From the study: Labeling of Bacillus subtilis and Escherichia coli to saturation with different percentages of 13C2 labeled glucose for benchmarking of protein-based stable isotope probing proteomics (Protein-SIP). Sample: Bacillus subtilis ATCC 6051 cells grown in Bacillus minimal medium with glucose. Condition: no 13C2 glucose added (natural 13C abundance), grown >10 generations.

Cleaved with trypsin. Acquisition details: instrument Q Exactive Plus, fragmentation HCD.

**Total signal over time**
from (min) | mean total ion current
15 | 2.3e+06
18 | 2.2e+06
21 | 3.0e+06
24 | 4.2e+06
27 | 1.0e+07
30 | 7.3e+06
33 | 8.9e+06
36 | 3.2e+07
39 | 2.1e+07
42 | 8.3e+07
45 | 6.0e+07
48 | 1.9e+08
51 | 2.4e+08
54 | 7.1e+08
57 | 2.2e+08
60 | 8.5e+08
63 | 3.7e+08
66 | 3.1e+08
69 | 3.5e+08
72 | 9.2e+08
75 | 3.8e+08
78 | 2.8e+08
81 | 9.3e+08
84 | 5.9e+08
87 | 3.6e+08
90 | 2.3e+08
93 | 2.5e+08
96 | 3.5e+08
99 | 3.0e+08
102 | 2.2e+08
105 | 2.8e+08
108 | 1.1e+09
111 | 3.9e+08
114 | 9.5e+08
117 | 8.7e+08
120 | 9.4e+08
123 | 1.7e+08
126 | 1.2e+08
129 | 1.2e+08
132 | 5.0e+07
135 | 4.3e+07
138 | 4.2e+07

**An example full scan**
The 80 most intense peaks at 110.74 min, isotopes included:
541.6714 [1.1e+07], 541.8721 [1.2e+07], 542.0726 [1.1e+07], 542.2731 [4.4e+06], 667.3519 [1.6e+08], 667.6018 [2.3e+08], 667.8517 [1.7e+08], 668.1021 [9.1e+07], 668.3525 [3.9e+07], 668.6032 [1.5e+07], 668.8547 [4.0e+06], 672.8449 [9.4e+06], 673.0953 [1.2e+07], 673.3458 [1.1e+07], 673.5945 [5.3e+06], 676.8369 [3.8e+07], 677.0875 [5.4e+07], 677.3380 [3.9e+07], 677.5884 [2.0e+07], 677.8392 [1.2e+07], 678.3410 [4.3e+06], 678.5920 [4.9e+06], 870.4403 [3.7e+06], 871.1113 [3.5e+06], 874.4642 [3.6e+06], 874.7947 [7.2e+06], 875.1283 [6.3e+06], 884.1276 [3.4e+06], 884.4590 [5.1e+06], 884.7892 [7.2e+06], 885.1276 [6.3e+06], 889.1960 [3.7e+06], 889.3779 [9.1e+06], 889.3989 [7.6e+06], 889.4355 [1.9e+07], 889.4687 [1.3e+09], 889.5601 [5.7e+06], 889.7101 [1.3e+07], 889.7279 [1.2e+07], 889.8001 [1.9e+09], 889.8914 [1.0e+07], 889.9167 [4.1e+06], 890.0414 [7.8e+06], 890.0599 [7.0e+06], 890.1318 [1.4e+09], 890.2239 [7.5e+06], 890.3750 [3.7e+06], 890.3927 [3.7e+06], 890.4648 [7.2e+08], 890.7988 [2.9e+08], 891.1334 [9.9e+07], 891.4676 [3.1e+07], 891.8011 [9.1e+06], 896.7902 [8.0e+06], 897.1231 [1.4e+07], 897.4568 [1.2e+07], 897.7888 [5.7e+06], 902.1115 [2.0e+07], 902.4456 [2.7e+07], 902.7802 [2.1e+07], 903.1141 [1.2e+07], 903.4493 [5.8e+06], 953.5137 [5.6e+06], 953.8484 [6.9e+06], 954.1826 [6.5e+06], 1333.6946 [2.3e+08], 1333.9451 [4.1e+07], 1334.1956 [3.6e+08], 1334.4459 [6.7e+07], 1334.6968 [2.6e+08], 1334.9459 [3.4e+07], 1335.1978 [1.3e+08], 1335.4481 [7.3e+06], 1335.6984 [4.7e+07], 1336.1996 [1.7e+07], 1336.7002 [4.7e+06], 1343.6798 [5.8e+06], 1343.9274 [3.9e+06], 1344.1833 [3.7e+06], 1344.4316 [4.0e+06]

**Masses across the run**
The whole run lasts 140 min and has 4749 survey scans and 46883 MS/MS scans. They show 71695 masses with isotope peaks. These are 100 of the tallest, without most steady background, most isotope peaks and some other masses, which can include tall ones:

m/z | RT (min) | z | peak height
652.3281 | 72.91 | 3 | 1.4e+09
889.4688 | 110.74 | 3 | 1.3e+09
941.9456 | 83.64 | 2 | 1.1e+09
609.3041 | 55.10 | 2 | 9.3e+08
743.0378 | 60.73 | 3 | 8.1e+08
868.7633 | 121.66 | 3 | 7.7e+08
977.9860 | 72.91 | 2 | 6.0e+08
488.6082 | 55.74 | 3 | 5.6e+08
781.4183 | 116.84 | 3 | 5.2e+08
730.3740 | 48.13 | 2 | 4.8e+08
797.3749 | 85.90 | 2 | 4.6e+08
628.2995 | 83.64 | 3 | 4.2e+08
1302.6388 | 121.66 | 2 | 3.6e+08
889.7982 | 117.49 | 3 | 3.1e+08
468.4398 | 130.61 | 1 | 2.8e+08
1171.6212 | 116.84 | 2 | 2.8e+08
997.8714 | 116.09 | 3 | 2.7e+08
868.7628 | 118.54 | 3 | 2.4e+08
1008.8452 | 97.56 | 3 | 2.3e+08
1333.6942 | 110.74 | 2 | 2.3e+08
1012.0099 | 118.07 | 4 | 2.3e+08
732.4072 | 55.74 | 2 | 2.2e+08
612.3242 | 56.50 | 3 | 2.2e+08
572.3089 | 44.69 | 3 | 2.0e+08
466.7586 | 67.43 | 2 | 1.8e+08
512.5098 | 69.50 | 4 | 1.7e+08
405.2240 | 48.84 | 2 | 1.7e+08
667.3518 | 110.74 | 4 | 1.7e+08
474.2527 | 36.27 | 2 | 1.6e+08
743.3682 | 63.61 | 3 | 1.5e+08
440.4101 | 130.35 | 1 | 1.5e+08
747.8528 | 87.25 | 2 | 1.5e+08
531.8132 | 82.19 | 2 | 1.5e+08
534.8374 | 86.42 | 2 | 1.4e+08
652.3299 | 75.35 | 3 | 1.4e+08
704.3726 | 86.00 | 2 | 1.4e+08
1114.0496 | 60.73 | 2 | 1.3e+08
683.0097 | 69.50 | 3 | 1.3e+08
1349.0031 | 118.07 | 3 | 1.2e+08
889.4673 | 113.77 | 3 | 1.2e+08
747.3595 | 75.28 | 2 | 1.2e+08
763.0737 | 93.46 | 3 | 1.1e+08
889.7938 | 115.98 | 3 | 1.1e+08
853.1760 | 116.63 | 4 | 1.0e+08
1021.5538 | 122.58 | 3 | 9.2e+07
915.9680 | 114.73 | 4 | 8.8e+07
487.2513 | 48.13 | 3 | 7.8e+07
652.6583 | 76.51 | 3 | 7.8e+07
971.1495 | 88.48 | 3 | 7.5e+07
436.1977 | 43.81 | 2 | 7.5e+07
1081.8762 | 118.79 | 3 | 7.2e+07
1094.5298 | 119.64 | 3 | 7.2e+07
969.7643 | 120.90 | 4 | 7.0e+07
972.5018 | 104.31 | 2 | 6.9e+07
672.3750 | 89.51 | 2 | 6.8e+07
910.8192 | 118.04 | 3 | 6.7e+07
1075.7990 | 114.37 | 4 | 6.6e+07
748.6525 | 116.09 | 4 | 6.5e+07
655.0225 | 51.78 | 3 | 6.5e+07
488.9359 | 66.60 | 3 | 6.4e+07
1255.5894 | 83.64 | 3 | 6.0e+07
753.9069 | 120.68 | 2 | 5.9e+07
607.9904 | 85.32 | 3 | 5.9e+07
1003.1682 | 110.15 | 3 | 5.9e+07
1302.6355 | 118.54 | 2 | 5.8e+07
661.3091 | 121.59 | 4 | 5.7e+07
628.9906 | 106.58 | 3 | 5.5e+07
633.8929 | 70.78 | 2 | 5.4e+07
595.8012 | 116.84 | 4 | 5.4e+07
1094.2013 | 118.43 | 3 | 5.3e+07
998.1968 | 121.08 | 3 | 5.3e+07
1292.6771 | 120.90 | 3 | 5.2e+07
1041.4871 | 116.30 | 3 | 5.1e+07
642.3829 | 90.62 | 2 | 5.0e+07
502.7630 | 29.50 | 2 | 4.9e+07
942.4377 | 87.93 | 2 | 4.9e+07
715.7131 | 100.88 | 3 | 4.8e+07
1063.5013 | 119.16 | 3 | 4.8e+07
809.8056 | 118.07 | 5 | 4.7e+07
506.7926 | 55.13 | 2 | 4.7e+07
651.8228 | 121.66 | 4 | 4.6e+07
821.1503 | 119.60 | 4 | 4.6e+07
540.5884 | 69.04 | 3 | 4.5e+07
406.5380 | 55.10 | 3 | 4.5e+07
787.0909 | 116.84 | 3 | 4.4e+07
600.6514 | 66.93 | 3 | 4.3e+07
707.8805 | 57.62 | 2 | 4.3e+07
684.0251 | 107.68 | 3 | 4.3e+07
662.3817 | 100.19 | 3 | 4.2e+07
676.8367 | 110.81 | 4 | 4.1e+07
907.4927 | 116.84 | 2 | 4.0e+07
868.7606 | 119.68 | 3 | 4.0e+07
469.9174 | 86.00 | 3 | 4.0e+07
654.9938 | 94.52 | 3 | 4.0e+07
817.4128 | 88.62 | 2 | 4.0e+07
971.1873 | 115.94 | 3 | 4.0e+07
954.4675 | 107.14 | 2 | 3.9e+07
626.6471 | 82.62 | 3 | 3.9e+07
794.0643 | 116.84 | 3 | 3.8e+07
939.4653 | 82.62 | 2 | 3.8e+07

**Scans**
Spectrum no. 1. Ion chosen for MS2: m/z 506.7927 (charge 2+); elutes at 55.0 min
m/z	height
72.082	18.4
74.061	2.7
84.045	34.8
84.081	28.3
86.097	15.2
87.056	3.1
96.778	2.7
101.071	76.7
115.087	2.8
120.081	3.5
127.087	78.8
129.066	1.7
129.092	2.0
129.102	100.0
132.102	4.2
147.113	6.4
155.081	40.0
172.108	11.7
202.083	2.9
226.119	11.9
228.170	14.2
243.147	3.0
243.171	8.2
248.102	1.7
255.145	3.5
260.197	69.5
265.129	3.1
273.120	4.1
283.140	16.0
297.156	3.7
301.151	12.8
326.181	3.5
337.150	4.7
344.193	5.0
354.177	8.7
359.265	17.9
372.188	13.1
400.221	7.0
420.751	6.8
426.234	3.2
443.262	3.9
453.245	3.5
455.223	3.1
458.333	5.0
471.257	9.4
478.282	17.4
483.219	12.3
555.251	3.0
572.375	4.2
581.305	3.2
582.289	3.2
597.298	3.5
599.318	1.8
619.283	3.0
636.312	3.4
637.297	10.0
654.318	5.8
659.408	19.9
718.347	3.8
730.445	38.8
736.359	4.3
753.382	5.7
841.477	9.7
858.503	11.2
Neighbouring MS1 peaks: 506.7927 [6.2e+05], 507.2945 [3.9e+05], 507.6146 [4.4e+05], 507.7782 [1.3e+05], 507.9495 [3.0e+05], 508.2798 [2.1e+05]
Identified fragments:
ion	m/z
y1	132.10
y2	260.20
y3	359.27
y4	458.33
y5	572.38
y6	659.41
y7	730.45
y8	858.50
y9(2+)	478.28
b2	155.08
b3	283.14
b4	354.18
b6	555.25
b7	654.32
b8	753.38
y2-17	243.17
y8-17	841.48
y8-18(2+)	420.75
b3-18	265.13
b4-17	337.15
b7-18	636.31
b7-17	637.30
b8-17	736.36
a2	127.09
a3	255.15
a4	326.18
internal SN	202.08
internal PQ	226.12
internal VK	228.17
internal ASN	273.12
internal PQA	297.16
internal SNV	301.15
internal ASNV	372.19
internal SNVV	400.22
internal PQASNV	597.30
imm. V	72.08
imm. Q-17	84.05
imm. K-17	84.08
imm. L/I	86.10
imm. N	87.06
imm. Q	101.07
Peptide call: GPQASNVVKL, near certain, 99%
Protein: Cold shock protein CspD (cspD, P51777)

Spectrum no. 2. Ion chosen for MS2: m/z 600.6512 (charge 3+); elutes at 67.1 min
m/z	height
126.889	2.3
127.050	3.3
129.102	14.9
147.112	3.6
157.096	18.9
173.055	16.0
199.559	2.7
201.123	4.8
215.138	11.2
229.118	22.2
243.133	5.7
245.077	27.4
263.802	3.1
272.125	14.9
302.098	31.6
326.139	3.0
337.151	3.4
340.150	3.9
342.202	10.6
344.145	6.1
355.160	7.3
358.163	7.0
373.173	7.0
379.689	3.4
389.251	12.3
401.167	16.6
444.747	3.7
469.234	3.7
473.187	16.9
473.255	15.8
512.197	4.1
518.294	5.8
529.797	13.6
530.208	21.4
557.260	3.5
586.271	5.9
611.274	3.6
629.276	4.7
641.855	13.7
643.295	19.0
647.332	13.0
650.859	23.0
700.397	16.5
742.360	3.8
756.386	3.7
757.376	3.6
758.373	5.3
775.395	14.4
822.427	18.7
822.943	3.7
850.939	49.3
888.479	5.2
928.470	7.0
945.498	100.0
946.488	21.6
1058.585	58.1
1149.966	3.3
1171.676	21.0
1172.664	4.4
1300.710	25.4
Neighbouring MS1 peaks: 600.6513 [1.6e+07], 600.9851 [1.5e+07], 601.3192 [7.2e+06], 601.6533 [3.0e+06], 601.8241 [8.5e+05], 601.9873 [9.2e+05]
Identified fragments:
ion	m/z
y1	147.11
y3	389.25
y4	518.29
y5	647.33
y6	775.40
y7	888.48
y7(2+)	444.75
y8	945.50
y8(2+)	473.26
y9	1058.59
y9(2+)	529.80
y10	1171.68
y11	1300.71
y11(2+)	650.86
y12(2+)	700.40
y14(2+)	822.43
y15(2+)	850.94
b2	157.10
b3	272.13
b4	401.17
b6	629.28
b7	742.36
y6-18	757.38
y6-17	758.37
y6-17(2+)	379.69
y8-17	928.47
y11-18(2+)	641.86
b6-18	611.27
a2	129.10
a4	373.17
internal GD	173.06
internal EV-28	201.12
internal EI-28	215.14
internal EV	229.12
internal EI	243.13
internal DE	245.08
internal GDE	302.10
internal EVE-18	340.15
internal VEI	342.20
internal DEV	344.15
internal EVE	358.16
internal DEVE	473.19
Peptide call: VGDEVEIIGLQEENKK, near certain, 99%
Protein: Elongation factor Tu (tuf, P33166)

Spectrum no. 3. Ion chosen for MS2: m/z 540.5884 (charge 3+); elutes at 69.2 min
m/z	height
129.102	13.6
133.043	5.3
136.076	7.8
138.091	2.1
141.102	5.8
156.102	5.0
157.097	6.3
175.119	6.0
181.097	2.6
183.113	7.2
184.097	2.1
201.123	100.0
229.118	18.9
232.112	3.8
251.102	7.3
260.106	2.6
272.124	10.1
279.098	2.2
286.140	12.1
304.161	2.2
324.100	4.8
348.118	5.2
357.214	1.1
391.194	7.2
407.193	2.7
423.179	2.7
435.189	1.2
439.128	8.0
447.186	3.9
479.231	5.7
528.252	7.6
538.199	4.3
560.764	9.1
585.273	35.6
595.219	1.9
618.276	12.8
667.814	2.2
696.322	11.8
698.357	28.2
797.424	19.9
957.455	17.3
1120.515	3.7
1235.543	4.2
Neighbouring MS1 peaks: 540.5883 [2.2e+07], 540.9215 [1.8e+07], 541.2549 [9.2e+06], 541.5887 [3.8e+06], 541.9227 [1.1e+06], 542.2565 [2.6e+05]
Identified fragments:
ion	m/z
y1	175.12
y2	304.16
y3	391.19
y4	528.25
y5	585.27
y6	698.36
y7	797.42
y8	957.46
y8(2+)	479.23
y9	1120.52
y9(2+)	560.76
y10	1235.54
y10(2+)	618.28
y11(2+)	667.81
y12(2+)	696.32
b2	229.12
b3	286.14
a2	201.12
internal GV-28	129.10
internal GV	157.10
internal C(cam)V-28	232.11
internal DY-28	251.10
internal C(cam)V	260.11
internal GVD	272.12
internal DY	279.10
internal YC(cam)	324.10
internal GVDY	435.19
internal DYC(cam)	439.13
internal VDYC(cam)	538.20
imm. C(cam)	133.04
imm. Y	136.08
Peptide call: DLGVDYC(cam)VIGHSER, near certain, 99%
Protein: Triosephosphate isomerase (tpiA, P27876)

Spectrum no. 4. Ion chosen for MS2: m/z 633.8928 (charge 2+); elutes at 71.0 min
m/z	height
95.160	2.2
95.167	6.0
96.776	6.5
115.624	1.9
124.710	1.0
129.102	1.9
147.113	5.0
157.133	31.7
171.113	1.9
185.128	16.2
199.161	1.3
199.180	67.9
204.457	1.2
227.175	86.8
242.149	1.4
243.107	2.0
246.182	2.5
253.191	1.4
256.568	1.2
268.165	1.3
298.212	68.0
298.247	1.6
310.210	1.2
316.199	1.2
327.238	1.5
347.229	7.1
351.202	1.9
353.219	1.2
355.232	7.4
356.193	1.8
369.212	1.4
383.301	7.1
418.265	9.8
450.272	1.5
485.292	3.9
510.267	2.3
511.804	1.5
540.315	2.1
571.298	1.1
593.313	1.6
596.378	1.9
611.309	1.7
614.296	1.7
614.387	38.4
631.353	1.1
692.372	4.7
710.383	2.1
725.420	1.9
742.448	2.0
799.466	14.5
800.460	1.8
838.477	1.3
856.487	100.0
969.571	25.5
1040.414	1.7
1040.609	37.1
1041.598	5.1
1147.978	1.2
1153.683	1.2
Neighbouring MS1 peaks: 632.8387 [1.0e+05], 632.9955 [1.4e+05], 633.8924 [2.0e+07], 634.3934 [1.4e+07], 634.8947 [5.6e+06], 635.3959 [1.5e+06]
Identified fragments:
ion	m/z
y1	147.11
y2	246.18
y3	347.23
y4	418.27
y6	614.39
y7	742.45
y8	799.47
y9	856.49
y10	969.57
y10(2+)	485.29
y11	1040.61
y12	1153.68
b2	227.18
b3	298.21
y1-18	129.10
y6-18	596.38
y7-17	725.42
y9-18	838.48
y11-18(2+)	511.80
a2	199.18
internal LA-28	157.13
internal IG	171.11
internal LA	185.13
internal AIG	242.15
internal GGQ	243.11
internal PVA	268.17
internal LAIG	355.23
internal IGGQ	356.19
internal PVAT	369.21
Peptide call: LLAIGGQPVATVK, near certain, 99%
Protein: Metalloregulation DNA-binding stress protein (mrgA, P37960)

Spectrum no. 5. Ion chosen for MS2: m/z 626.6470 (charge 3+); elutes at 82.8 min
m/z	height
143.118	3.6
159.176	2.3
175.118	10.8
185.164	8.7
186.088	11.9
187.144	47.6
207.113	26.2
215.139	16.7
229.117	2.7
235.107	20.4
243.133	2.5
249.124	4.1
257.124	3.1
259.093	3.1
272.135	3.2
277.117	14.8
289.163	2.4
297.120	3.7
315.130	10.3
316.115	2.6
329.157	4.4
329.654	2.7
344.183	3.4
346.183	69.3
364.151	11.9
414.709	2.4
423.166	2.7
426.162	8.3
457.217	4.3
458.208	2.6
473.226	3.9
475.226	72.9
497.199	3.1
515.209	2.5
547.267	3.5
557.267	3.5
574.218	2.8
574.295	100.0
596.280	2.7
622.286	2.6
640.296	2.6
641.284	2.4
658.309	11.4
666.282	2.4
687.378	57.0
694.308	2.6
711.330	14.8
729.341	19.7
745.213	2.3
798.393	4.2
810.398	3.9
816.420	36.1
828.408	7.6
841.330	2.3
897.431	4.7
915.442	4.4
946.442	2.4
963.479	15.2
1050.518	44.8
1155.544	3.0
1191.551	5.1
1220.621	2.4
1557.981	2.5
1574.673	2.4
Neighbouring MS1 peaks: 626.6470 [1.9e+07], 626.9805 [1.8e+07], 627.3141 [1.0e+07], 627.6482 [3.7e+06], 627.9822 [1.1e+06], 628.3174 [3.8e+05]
Identified fragments:
ion	m/z
y1	175.12
y2	289.16
y3	346.18
y4	475.23
y5	574.30
y6	687.38
y7	816.42
y9	1050.52
y11	1220.62
b2	215.14
b3	344.18
b4	473.23
b6	658.31
b7	729.34
b8	828.41
b9	915.44
b11	1191.55
y2-17	272.14
y3-17	329.16
y4-18	457.22
y5-17	557.27
b6-18	640.30
b6-17	641.28
b7-18	711.33
b8-18	810.40
b9-18	897.43
a2	187.14
internal GQ	186.09
internal SF-28	207.11
internal VE	229.12
internal SF	235.11
internal LE	243.13
internal FE-28	249.12
internal GQA	257.12
internal EE	259.09
internal FE	277.12
internal EGQ-18	297.12
internal EGQ	315.13
internal EEG	316.12
internal SFE	364.15
Peptide call: TLEEGQAVSFEIVEGNR, near certain, 99%
Protein: Cold shock protein CspB (cspB, P32081)

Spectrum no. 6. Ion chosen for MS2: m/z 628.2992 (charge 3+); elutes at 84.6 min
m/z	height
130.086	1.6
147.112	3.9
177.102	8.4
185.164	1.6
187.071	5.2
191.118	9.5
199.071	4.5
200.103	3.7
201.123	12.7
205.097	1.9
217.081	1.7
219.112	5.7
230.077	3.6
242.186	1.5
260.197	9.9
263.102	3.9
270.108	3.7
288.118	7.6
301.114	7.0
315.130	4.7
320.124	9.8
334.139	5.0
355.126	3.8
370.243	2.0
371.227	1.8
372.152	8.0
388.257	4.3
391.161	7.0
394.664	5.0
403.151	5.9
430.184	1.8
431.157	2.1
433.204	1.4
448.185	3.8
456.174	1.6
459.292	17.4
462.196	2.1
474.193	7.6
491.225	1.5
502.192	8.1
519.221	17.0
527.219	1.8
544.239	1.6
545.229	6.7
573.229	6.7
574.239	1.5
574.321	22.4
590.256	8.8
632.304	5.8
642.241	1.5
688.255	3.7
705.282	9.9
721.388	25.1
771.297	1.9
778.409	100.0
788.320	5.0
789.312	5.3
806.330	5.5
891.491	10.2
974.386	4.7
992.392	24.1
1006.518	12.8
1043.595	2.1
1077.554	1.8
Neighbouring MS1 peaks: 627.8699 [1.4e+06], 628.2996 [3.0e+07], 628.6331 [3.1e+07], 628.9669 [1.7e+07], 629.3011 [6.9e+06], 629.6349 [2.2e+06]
Identified fragments:
ion	m/z
y1	147.11
y2	260.20
y3	388.26
y4	459.29
y5	574.32
y6	721.39
y7	778.41
y8	891.49
y9	1006.52
y10	1077.55
b2	219.11
b3	334.14
b4	448.19
b5	519.22
b6	590.26
b7	705.28
b8	806.33
b10	992.39
y1-17	130.09
y2-18	242.19
y3-18	370.24
y3-17	371.23
b4-17	431.16
b5-17	502.19
b6-17	573.23
b7-17	688.26
b8-18	788.32
b8-17	789.31
b10-18	974.39
a2	191.12
a5	491.23
internal GF-28	177.10
internal AD	187.07
internal DT-18	199.07
internal AQ	200.10
internal GF	205.10
internal DT	217.08
internal DN	230.08
internal FD	263.10
internal ADT-18	270.11
internal ADT	288.12
internal ADN	301.11
internal DAQ	315.13
internal GFD	320.12
internal ADNA	372.15
internal GFDA	391.16
internal FDAQ	462.20
Peptide call: FADNAADTADIGFDAQLK, near certain, 99%
Protein: Flagellin (hag, P02968)

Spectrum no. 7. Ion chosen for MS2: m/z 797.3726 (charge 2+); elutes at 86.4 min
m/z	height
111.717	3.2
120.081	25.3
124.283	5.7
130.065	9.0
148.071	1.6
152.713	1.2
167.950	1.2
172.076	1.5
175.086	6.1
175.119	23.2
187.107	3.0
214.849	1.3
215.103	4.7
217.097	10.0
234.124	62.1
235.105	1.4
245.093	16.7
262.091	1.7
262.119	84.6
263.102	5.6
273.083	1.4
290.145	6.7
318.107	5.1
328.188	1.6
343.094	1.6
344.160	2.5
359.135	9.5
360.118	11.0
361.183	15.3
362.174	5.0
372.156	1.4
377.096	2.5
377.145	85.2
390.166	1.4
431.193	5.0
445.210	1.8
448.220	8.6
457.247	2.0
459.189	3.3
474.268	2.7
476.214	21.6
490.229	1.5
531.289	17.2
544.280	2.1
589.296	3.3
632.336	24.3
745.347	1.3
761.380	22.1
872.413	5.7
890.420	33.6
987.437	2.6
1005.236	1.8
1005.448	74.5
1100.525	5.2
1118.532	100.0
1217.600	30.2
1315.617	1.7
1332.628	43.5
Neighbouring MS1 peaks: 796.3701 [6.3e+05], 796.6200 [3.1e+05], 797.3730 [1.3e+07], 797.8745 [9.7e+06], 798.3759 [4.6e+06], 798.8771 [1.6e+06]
Identified fragments:
ion	m/z
y1	175.12
y2	290.15
y3	361.18
y4	474.27
y5	531.29
y6	632.34
y7	761.38
y8	890.42
y9	1005.45
y10	1118.53
y11	1217.60
y12	1332.63
b2	262.12
b3	377.15
b4	476.21
b5	589.30
y3-17	344.16
y8-18	872.41
y9-18	987.44
y10-18	1100.53
b2-17	245.09
b3-18	359.14
b3-17	360.12
b4-17	459.19
a2	234.12
a4	448.22
internal DV-28	187.11
internal DV	215.10
internal FD-28	235.11
internal FD	263.10
internal DVL	328.19
internal FDV	362.17
imm. F	120.08
Peptide call: NFDVLDEETGLADR, near certain, 99%
Protein: Alkyl hydroperoxide reductase C (ahpC, P80239)

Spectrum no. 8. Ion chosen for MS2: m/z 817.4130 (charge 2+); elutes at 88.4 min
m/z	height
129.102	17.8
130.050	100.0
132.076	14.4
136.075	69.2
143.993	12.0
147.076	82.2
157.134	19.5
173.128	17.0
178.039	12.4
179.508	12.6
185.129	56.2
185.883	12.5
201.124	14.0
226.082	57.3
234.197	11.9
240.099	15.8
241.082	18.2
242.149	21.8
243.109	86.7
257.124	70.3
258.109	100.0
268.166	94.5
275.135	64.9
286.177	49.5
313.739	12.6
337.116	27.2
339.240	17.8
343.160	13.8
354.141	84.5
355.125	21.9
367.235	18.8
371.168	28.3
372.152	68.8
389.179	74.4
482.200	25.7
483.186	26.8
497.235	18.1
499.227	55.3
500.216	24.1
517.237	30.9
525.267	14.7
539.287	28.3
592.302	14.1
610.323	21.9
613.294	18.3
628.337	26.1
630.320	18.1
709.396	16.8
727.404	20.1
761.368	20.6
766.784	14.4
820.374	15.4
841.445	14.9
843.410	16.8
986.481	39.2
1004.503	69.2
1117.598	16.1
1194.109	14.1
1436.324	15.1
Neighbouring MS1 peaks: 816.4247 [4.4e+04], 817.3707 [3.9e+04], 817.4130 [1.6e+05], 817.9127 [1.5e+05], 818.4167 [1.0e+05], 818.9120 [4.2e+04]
Identified fragments:
ion	m/z
y1	147.08
y2	275.14
y3	389.18
y4	517.24
y5	630.32
b2	185.13
b3	286.18
b7	628.34
b8	727.40
b9	841.45
b10	1004.50
b11	1117.60
y1-17	130.05
y2-18	257.12
y2-17	258.11
y3-18	371.17
y3-17	372.15
y4-18	499.23
y4-17	500.22
y5-17	613.29
b3-18	268.17
b4-18	367.24
b6-18	539.29
b7-18	610.32
b8-18	709.40
b10-18	986.48
a2	157.13
internal TV-28	173.13
internal TV	201.12
internal IQ	242.15
internal QN	243.11
internal VGDA	343.16
imm. Y	136.08
Peptide call: IATVGDAVNYIQNQQ, near certain, 99%
Protein: Acyl carrier protein (acpA, P80643)

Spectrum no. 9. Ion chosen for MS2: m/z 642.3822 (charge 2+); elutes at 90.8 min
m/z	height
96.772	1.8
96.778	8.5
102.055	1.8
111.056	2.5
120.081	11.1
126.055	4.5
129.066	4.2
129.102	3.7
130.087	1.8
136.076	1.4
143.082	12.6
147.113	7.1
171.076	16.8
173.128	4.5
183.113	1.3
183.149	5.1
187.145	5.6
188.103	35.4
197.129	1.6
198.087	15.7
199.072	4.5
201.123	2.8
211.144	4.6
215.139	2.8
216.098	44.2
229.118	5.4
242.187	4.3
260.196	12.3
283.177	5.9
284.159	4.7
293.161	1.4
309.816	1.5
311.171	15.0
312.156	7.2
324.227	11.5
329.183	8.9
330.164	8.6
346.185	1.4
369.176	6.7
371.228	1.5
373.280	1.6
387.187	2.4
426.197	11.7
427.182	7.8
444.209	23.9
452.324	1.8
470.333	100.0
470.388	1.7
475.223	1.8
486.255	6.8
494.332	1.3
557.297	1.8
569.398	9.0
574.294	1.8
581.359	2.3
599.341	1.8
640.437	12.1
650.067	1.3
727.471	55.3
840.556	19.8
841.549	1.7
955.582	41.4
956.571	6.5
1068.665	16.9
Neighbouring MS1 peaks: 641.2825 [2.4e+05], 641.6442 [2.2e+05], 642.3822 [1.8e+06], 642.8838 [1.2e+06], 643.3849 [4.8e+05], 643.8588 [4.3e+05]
Identified fragments:
ion	m/z
y1	147.11
y2	260.20
y3	373.28
y4	470.33
y5	569.40
y6	640.44
y7	727.47
y8	840.56
y9	955.58
y10	1068.67
b2	216.10
b3	329.18
b4	444.21
b5	557.30
y1-18	129.10
y1-17	130.09
y2-18	242.19
y4-18	452.32
b2-18	198.09
b2-17	199.07
b3-18	311.17
b3-17	312.16
b4-18	426.20
b4-17	427.18
a2	188.10
internal PI-28	183.15
internal TL-28	187.15
internal VP	197.13
internal PI	211.14
internal TL	215.14
internal LD	229.12
internal PIL	324.23
internal ISAV	371.23
internal DISA	387.19
Peptide call: NTLDISAVPILK, near certain, 99%
Protein: Protein AroA(G) (aroA, P39912)
Another precursor seems to contribute: SLEEGQEVSFEIVEGNR [z=3] - b2 201.12, b3 330.16, y3 346.19, y4 475.22, y5 574.29

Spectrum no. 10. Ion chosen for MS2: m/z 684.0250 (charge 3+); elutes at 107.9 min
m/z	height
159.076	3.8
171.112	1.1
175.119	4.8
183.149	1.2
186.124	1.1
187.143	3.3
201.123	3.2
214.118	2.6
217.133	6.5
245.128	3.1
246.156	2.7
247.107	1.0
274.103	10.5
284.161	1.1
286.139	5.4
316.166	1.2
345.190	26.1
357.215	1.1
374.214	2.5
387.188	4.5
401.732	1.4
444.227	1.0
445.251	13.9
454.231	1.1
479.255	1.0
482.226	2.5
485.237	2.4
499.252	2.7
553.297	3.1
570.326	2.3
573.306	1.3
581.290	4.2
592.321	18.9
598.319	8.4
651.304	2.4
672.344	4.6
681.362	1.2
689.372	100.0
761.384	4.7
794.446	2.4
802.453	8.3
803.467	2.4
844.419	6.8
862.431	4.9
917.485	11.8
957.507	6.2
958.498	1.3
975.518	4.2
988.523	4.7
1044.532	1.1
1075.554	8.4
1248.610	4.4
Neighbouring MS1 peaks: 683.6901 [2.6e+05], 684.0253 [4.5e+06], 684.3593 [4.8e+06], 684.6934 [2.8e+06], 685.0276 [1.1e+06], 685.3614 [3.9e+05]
Identified fragments:
ion	m/z
y1	175.12
y2	246.16
y3	374.21
y4	445.25
y5	592.32
y6	689.37
y6(2+)	345.19
y7	802.45
y7(2+)	401.73
y8	917.49
y9	988.52
y10	1075.55
b2	171.11
b3	286.14
b5	499.25
b6	598.32
b7	761.38
b8	862.43
b9	975.52
b12	1248.61
y6-17	672.34
b5-17	482.23
b6-17	581.29
b8-18	844.42
b9-18	957.51
b10-18	1044.53
a6	570.33
internal SA	159.08
internal VN-28	186.12
internal IS	201.12
internal VN	214.12
internal PF-28	217.13
internal PF	245.13
internal SAD	274.10
internal PFA	316.17
internal ISAD	387.19
internal PFAQ	444.23
Peptide call: LGDVNVYTISADLPFAQAR, near certain, 99%
Protein: Thiol peroxidase (tpx, P80864)

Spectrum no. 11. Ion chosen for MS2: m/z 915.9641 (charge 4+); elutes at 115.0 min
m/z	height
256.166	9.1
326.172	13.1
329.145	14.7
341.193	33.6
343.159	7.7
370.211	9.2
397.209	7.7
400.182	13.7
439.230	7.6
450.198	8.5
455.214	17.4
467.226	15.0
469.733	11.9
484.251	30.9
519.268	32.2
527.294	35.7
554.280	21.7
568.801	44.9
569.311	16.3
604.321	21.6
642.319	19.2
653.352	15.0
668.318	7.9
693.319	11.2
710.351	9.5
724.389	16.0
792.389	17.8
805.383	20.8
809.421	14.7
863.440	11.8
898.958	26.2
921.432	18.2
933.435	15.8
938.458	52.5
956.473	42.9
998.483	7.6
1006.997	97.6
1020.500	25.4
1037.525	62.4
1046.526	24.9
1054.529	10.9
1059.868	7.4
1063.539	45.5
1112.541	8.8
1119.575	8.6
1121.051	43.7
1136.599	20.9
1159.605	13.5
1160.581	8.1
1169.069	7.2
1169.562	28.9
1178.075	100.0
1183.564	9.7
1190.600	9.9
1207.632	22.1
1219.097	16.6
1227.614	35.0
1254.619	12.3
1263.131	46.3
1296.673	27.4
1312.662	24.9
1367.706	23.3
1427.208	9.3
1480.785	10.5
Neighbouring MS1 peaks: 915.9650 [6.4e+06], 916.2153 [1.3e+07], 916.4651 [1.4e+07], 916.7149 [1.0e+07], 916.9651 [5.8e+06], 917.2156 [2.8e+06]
Identified fragments:
ion	m/z
y3	341.19
y5	527.29
y6	642.32
y7	805.38
y8	933.44
y8(2+)	467.23
y9	1046.53
y10	1159.61
y11	1296.67
y12	1367.71
y13	1480.79
y15(2+)	863.44
y16(2+)	898.96
y17(2+)	956.47
y18(2+)	1007.00
y19(2+)	1063.54
y20(2+)	1121.05
y21(2+)	1178.08
y22(2+)	1227.61
y23(2+)	1263.13
y24(2+)	1312.66
y29(3+)	1059.87
b3	256.17
b4	370.21
b5	484.25
b7	710.35
b8	809.42
b9	938.46
b10	1037.53
b11	1136.60
b12	1207.63
y18-17(2+)	998.48
y19-18(2+)	1054.53
y20-17(2+)	1112.54
y21-18(2+)	1169.07
y21-17(2+)	1169.56
y22-17(2+)	1219.10
y23-17(2+)	1254.62
b7-17	693.32
b8-17	792.39
b9-17	921.43
b10-17	1020.50
b11-17	1119.58
b12-17	1190.60
internal PEV	326.17
internal VND	329.15
internal NDL	343.16
internal AVND	400.18
internal LNNP	439.23
internal PEVE	455.21
internal PEVEV	554.28
internal PEVEVV	653.35
Peptide call: AALNNPEVEVVAVNDLTDANMLAHLLQYDSVHGK, near certain, 99%
Protein: Glyceraldehyde-3-phosphate dehydrogenase 1 (gapA, P09124)

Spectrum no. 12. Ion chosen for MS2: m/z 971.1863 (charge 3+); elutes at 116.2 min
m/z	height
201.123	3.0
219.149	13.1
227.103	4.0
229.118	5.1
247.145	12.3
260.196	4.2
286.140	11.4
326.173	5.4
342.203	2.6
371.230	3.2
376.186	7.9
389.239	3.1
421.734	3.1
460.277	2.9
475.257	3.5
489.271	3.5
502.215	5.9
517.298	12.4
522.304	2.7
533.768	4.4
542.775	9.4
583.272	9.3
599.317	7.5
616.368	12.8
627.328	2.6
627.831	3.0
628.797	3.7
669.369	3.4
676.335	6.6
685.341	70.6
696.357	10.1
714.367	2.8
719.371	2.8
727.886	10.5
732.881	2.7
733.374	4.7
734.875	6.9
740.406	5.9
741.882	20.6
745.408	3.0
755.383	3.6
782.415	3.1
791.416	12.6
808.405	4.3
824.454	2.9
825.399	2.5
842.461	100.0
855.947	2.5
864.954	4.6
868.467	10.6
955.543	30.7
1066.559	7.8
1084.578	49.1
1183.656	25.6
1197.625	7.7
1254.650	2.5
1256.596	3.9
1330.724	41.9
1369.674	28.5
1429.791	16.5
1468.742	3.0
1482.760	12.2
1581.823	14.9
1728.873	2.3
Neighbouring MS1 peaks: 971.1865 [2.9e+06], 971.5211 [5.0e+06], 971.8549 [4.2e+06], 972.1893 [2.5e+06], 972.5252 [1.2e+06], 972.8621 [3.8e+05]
Identified fragments:
ion	m/z
y2	260.20
y3	389.24
y4	460.28
y5	517.30
y6	616.37
y7	745.41
y8	842.46
y8(2+)	421.73
y9	955.54
y10	1084.58
y11	1183.66
y12	1330.72
y13	1429.79
b5	522.30
b6	669.37
b7	740.41
b8	868.47
b10(2+)	542.78
b11	1197.63
b11(2+)	599.32
b12	1254.65
b12(2+)	627.83
b13	1369.67
b13(2+)	685.34
b14	1482.76
b14(2+)	741.88
b15	1581.82
b15(2+)	791.42
b16(2+)	864.95
y3-18	371.23
y8-18	824.45
b10-18(2+)	533.77
b13-18(2+)	676.34
b14-18(2+)	732.88
b14-17(2+)	733.37
b15-18(2+)	782.42
b16-18(2+)	855.95
internal DI-28	201.12
internal VF-28	219.15
internal PE	227.10
internal DI	229.12
internal VF	247.15
internal LGD	286.14
internal PEV	326.17
internal VEL	342.20
internal FVE	376.19
internal DIVF	475.26
internal FVEL	489.27
internal PEVGAE	583.27
Peptide call: IGITHFAQSELGDIVFVELPEVGAEIK, near certain, 99%
Protein: Glycine cleavage system H protein (gcvH, O32174)

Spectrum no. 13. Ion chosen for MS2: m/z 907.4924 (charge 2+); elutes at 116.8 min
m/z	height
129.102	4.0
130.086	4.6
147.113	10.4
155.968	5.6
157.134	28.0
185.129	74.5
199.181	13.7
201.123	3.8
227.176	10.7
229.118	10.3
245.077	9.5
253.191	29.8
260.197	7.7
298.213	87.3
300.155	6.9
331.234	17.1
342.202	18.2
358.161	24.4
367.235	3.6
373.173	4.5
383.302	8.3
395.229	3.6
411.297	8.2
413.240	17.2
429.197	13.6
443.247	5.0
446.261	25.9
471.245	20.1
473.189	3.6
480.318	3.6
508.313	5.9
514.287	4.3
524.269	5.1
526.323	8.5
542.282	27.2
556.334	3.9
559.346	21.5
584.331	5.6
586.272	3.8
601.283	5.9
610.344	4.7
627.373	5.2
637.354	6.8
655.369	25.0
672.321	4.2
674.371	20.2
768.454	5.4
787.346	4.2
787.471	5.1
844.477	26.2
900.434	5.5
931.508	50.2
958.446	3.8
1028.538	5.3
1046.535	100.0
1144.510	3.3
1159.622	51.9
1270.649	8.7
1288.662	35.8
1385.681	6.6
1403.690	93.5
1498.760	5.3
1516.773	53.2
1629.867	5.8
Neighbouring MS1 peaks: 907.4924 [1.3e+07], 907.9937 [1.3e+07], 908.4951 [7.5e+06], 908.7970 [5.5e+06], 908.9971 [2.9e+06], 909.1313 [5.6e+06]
Identified fragments:
ion	m/z
y1	147.11
y2	260.20
y3	331.23
y4	446.26
y5	559.35
y6	674.37
y8	844.48
y9	931.51
y10	1046.54
y11	1159.62
y12	1288.66
y13	1403.69
y14	1516.77
y15	1629.87
b2	185.13
b3	298.21
b4	411.30
b5	526.32
b6	655.37
b7	768.45
y1-18	129.10
y1-17	130.09
y12-18	1270.65
y13-18	1385.68
y14-18	1498.76
b5-18	508.31
b6-18	637.35
a2	157.13
a4	383.30
a6	627.37
internal IL-28	199.18
internal LD-28	201.12
internal IL	227.18
internal LD	229.12
internal DE	245.08
internal IDA	300.16
internal ILD	342.20
internal LDE	358.16
internal IDSG	373.17
internal AILD	413.24
internal ILDE	471.25
internal DEID	473.19
Peptide call: IAILDEIDSGLDIDALK, near certain, 99%
Protein: Vegetative protein 296 (sufC, P80866)

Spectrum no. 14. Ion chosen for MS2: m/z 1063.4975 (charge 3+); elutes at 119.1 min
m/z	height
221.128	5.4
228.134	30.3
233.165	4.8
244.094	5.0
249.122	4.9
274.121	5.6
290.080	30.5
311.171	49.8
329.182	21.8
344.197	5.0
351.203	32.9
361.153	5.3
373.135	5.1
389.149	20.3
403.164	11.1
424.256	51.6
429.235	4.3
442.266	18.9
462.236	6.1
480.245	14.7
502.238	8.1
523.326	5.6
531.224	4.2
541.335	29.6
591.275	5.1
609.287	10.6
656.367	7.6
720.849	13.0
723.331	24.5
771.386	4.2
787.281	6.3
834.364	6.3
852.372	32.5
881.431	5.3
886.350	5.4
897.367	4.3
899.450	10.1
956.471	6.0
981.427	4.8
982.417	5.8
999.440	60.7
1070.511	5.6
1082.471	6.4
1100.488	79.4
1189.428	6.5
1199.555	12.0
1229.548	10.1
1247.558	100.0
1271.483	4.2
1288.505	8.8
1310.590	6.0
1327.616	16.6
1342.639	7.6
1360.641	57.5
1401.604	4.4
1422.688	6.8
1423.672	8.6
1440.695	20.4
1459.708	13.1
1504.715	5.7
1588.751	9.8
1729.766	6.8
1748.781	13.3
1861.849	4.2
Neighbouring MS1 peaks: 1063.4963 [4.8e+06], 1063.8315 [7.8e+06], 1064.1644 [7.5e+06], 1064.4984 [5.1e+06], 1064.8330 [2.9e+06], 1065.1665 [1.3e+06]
Identified fragments:
ion	m/z
y3	351.20
y4	480.25
y5	609.29
y6	723.33
y7	852.37
y8	999.44
y9	1100.49
y10	1247.56
y11	1360.64
y12	1459.71
y13	1588.75
y14	1748.78
b2	228.13
b3	329.18
b4	442.27
b5	541.34
b6	656.37
b7	771.39
b8	899.45
b9	956.47
b10	1070.51
b11	1199.56
b12	1327.62
b13	1440.70
b15	1729.77
y4-18	462.24
y5-18	591.28
y7-18	834.36
y8-18	981.43
y8-17	982.42
y9-18	1082.47
y10-18	1229.55
y11-18	1342.64
b3-18	311.17
b4-18	424.26
b5-18	523.33
b8-18	881.43
b12-17	1310.59
b13-18	1422.69
b13-17	1423.67
internal FT-28	221.13
internal DQ	244.09
internal FT	249.12
internal LC(cam)	274.12
internal C(cam)E	290.08
internal ENE	373.14
internal C(cam)EV	389.15
internal LC(cam)E	403.16
internal TIVD	429.24
internal EQLC(cam)	531.22
Peptide call: NITIVDDQGNEQLC(cam)EVLFTFENEEFGK, near certain, 99%
Protein: UPF0473 protein YrzB (yrzB, O34828)

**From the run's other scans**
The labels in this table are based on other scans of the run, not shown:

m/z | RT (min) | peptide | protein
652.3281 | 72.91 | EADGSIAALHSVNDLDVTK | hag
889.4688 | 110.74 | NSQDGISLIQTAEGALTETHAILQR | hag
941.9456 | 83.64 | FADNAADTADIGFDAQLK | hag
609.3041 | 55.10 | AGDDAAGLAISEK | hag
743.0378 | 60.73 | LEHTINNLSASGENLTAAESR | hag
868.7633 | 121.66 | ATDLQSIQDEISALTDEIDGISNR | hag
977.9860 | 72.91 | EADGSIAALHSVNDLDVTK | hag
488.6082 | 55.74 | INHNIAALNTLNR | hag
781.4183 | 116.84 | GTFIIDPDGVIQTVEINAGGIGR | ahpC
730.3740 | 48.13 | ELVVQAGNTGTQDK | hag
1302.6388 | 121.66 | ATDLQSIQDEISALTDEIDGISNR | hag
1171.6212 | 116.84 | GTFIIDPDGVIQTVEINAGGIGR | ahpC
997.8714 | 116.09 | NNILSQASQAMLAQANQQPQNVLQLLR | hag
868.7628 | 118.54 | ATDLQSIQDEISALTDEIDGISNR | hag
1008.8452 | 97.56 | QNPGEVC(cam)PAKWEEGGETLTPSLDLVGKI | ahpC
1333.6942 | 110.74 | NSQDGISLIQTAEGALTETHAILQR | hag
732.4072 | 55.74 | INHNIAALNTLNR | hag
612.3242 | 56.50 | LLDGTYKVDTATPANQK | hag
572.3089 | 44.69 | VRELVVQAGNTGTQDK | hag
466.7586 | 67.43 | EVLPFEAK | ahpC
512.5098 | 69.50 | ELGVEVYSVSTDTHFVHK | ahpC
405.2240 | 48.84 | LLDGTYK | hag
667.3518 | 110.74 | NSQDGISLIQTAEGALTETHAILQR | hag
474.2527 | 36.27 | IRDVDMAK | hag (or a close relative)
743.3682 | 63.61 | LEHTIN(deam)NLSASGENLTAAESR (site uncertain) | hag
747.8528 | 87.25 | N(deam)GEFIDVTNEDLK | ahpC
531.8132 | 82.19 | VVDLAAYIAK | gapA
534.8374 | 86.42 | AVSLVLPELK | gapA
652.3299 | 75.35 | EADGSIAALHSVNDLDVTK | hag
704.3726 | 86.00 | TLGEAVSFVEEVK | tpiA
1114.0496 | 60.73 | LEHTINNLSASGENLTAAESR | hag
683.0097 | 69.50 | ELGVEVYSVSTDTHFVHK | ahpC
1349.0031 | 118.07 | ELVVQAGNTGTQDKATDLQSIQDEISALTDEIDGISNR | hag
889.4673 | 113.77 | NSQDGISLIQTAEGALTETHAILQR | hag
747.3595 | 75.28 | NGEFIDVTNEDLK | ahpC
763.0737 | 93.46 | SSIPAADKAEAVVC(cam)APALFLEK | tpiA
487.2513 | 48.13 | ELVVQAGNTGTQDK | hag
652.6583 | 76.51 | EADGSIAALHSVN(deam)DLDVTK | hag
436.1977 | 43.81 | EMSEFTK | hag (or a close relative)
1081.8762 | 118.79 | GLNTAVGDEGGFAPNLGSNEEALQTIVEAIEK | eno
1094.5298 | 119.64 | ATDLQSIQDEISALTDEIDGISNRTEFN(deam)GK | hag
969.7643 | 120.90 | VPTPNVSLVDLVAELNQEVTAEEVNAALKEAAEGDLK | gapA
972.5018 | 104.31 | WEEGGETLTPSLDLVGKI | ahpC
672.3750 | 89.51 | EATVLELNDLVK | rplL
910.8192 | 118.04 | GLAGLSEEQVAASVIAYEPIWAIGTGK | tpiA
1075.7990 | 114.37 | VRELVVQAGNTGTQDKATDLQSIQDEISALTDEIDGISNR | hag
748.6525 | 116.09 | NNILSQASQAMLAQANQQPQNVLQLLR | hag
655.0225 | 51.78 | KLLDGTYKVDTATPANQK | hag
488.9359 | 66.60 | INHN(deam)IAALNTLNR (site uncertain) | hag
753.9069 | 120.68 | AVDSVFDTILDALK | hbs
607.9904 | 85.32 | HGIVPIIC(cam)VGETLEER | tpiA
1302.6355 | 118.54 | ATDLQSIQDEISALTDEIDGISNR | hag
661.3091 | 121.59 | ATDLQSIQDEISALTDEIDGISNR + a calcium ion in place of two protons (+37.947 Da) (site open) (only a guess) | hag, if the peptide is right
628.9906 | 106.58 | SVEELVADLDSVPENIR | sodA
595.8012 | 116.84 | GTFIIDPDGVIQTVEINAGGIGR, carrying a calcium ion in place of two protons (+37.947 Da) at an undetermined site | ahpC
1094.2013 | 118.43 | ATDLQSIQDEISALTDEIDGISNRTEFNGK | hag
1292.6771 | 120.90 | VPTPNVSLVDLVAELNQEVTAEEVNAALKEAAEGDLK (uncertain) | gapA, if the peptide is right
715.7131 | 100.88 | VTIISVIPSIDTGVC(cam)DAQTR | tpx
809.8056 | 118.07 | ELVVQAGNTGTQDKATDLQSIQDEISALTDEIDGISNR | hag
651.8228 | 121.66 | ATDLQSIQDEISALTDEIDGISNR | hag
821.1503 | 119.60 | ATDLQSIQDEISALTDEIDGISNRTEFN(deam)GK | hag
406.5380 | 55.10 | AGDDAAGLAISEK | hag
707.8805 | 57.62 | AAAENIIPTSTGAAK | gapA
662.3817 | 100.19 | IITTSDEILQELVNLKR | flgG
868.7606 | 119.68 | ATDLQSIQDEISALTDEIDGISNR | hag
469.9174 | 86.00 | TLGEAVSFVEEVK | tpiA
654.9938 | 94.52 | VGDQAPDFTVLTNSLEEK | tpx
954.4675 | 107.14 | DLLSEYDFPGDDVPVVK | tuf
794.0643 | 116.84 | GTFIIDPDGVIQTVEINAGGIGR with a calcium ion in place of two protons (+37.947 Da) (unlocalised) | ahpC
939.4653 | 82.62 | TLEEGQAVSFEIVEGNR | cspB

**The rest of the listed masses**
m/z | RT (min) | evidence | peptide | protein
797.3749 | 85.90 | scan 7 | NFDVLDEETGLADR | ahpC
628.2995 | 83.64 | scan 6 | FADNAADTADIGFDAQLK | hag
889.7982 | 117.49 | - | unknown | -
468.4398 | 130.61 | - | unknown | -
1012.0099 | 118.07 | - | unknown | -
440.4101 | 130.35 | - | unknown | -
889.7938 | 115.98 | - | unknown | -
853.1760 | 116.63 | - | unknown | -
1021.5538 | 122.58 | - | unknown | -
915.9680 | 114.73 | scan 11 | AALNNPEVEVVAVNDLTDANMLAHLLQYDSVHGK | gapA
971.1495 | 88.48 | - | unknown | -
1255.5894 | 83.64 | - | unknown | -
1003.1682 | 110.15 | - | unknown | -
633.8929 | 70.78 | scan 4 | LLAIGGQPVATVK | mrgA
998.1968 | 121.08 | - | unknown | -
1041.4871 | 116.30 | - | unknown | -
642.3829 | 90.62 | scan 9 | NTLDISAVPILK | aroA
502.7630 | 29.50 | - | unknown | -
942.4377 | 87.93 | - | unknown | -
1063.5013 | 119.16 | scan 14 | NITIVDDQGNEQLC(cam)EVLFTFENEEFGK | yrzB
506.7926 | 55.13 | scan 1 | GPQASNVVKL | cspD
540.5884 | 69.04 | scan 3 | DLGVDYC(cam)VIGHSER | tpiA
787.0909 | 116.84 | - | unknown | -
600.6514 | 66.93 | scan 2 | VGDEVEIIGLQEENKK | tuf
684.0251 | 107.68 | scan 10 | LGDVNVYTISADLPFAQAR | tpx
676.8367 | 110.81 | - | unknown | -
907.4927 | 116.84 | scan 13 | IAILDEIDSGLDIDALK | sufC
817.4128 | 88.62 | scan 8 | IATVGDAVNYIQNQQ | acpA
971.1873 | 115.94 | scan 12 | IGITHFAQSELGDIVFVELPEVGAEIK | gcvH
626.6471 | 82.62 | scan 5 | TLEEGQAVSFEIVEGNR | cspB

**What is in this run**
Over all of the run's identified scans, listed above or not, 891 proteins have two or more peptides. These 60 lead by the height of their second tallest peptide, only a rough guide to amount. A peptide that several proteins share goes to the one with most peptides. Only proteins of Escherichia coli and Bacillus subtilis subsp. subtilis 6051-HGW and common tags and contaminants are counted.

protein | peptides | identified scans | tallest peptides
Flagellin (hag, P02968) | 124 | 1880 | 1.4e+09 1.3e+09 1.1e+09
Alkyl hydroperoxide reductase C (ahpC, P80239) | 32 | 504 | 5.2e+08 4.6e+08 2.3e+08
Glyceraldehyde-3-phosphate dehydrogenase 1 (gapA, P09124) | 38 | 347 | 1.5e+08 1.4e+08 8.8e+07
Triosephosphate isomerase (tpiA, P27876) | 34 | 458 | 1.4e+08 1.1e+08 6.7e+07
Large ribosomal subunit protein bL12 (rplL, P02394) | 12 | 76 | 7.6e+07 6.8e+07 2.4e+07
Vegetative catalase (katA, P26901) | 41 | 317 | 9.5e+07 4.3e+07 3.7e+07
Thiol peroxidase (tpx, P80864) | 14 | 117 | 4.8e+07 4.3e+07 4.0e+07
Cold shock protein CspB (cspB, P32081) | 8 | 272 | 6.5e+07 3.9e+07 5.1e+06
Elongation factor Tu (tuf, P33166) | 34 | 242 | 4.3e+07 3.9e+07 3.3e+07
Enolase (eno, P37869) | 32 | 159 | 7.2e+07 3.6e+07 3.0e+07
Protein AroA(G) (aroA, P39912) | 33 | 193 | 5.0e+07 3.3e+07 2.9e+07
Glycine cleavage system H protein (gcvH, O32174) | 6 | 73 | 4.0e+07 3.2e+07 5.7e+06
DNA-binding protein HU 1 (hbs, P08821) | 15 | 72 | 5.9e+07 3.1e+07 2.4e+07
Metalloregulation DNA-binding stress protein (mrgA, P37960) | 6 | 67 | 5.4e+07 2.9e+07 2.3e+07
Acyl carrier protein (acpA, P80643) | 5 | 39 | 4.0e+07 2.5e+07 2.9e+06
Ferredoxin (fer, P50727) | 4 | 16 | 2.5e+07 2.5e+07 2.9e+06
Chaperonin GroEL (groEL, P28598) | 42 | 129 | 2.2e+07 2.1e+07 8.6e+06
Flagellar basal-body rod protein FlgG (flgG, P23446) | 20 | 130 | 4.2e+07 2.0e+07 1.6e+07
Cold shock protein CspD (cspD, P51777) | 8 | 250 | 4.7e+07 1.9e+07 1.8e+07
Phosphoglycerate kinase (pgk, P40924) | 29 | 120 | 2.2e+07 1.7e+07 1.6e+07
N-acetylmuramoyl-L-alanine amidase LytC (lytC, Q02114) | 34 | 153 | 1.5e+07 1.5e+07 7.6e+06
FMN-dependent NADH:quinone oxidoreductase 2 (azoR2, O32224) | 19 | 100 | 1.4e+07 1.3e+07 1.2e+07
Phosphocarrier protein HPr (ptsH, P08877) | 5 | 46 | 2.7e+07 1.3e+07 1.1e+07
S-ribosylhomocysteine lyase (luxS, O34667) | 8 | 21 | 1.8e+07 1.3e+07 2.8e+06
Vegetative protein 296 (sufC, P80866) | 22 | 112 | 4.0e+07 1.2e+07 4.5e+06
Amidase enhancer (lytB, Q02113) | 43 | 107 | 2.7e+07 1.2e+07 1.2e+07
Putative cysteine protease YraA (yraA, O06006) | 15 | 55 | 3.1e+07 1.2e+07 1.2e+07
Putative nitrogen fixation protein YutI (yutI, O32119) | 7 | 21 | 2.2e+07 1.2e+07 7.9e+06
Ketol-acid reductoisomerase (NADP(+)) (ilvC, P37253) | 26 | 143 | 2.0e+07 1.1e+07 1.0e+07
2,3-bisphosphoglycerate-independent phosphoglycerate mutase (gpmI, P39773) | 24 | 68 | 1.9e+07 1.1e+07 5.3e+06
Transition state regulatory protein AbrB (abrB, P08874) | 5 | 17 | 1.5e+07 1.1e+07 1.4e+06
Protein YukE (yukE, C0SP85) | 6 | 28 | 3.2e+07 1.0e+07 3.7e+06
6-phosphogluconolactonase (pgl, O34499) | 21 | 77 | 1.8e+07 9.9e+06 7.2e+06
NADH dehydrogenase (ahpF, P42974) | 27 | 119 | 1.2e+07 9.3e+06 6.5e+06
Thioredoxin-like protein YdbP (ydbP, P96611) | 6 | 15 | 1.5e+07 9.3e+06 1.2e+06
UPF0173 metal-dependent hydrolase YtkL (ytkL, Q795U4) | 15 | 64 | 1.3e+07 9.2e+06 6.7e+06
Uncharacterized protein YjlC (yjlC, O34633) | 13 | 31 | 2.2e+07 9.1e+06 8.3e+06
Malate dehydrogenase (mdh, P49814) | 16 | 45 | 1.2e+07 8.0e+06 6.3e+06
Trigger factor (tig, P80698) | 29 | 69 | 1.2e+07 7.8e+06 6.5e+06
Acireductone dioxygenase (mtnD, O31669) | 15 | 33 | 9.0e+06 7.8e+06 3.1e+06
Thioredoxin (trxA, P14949) | 8 | 42 | 1.2e+07 7.6e+06 3.8e+06
Uncharacterized protein YoeB (yoeB, O34841) | 14 | 31 | 1.5e+07 7.6e+06 5.7e+06
Large ribosomal subunit protein uL5 (rplE, P12877) | 17 | 41 | 1.7e+07 7.5e+06 4.3e+06
Peptidyl-prolyl cis-trans isomerase B (ppiB, P35137) | 7 | 25 | 9.7e+06 7.4e+06 4.6e+06
Threonine synthase (thrC, P04990) | 22 | 73 | 9.4e+06 7.3e+06 5.5e+06
Glyoxal reductase (yvgN, O32210) | 14 | 35 | 7.6e+06 7.3e+06 6.8e+06
Iron-sulfur cluster assembly protein SufD (sufD, O32165) | 23 | 64 | 7.3e+06 7.2e+06 5.5e+06
Glutamine synthetase (glnA, P12425) | 26 | 93 | 1.4e+07 6.9e+06 6.9e+06
Putative phosphoesterase YjcG (yjcG, O31629) | 13 | 35 | 6.7e+06 6.7e+06 3.4e+06
Large ribosomal subunit protein bL17 (rplQ, P20277) | 5 | 17 | 1.4e+07 6.7e+06 6.2e+06
Pyruvate dehydrogenase E1 component subunit beta (pdhB, P21882) | 20 | 46 | 9.0e+06 6.5e+06 5.8e+06
Small ribosomal subunit protein bS1 homolog (ypfD, P38494) | 31 | 74 | 7.2e+06 6.2e+06 4.0e+06
Probable flavodoxin 2 (ykuP, O34589) | 5 | 15 | 1.1e+07 6.1e+06 4.5e+06
Transaldolase (tal, P19669) | 21 | 50 | 9.0e+06 6.0e+06 5.5e+06
Probable fructose-bisphosphate aldolase (fbaA, P13243) | 23 | 58 | 9.7e+06 5.9e+06 5.8e+06
UTP--glucose-1-phosphate uridylyltransferase (gtaB, Q05852) | 22 | 47 | 7.8e+06 5.9e+06 3.2e+06
Cell wall-binding protein YqgA (yqgA, P54484) | 8 | 35 | 1.1e+07 5.9e+06 5.3e+06
Dihydrolipoyl dehydrogenase (pdhD, P21880) | 23 | 65 | 7.1e+06 5.8e+06 5.8e+06
3-isopropylmalate dehydrogenase (leuB, P05645) | 22 | 53 | 7.5e+06 5.7e+06 5.2e+06
D-gamma-glutamyl-meso-diaminopimelic acid endopeptidase CwlS (cwlS, O31852) | 20 | 52 | 7.1e+06 5.5e+06 4.3e+06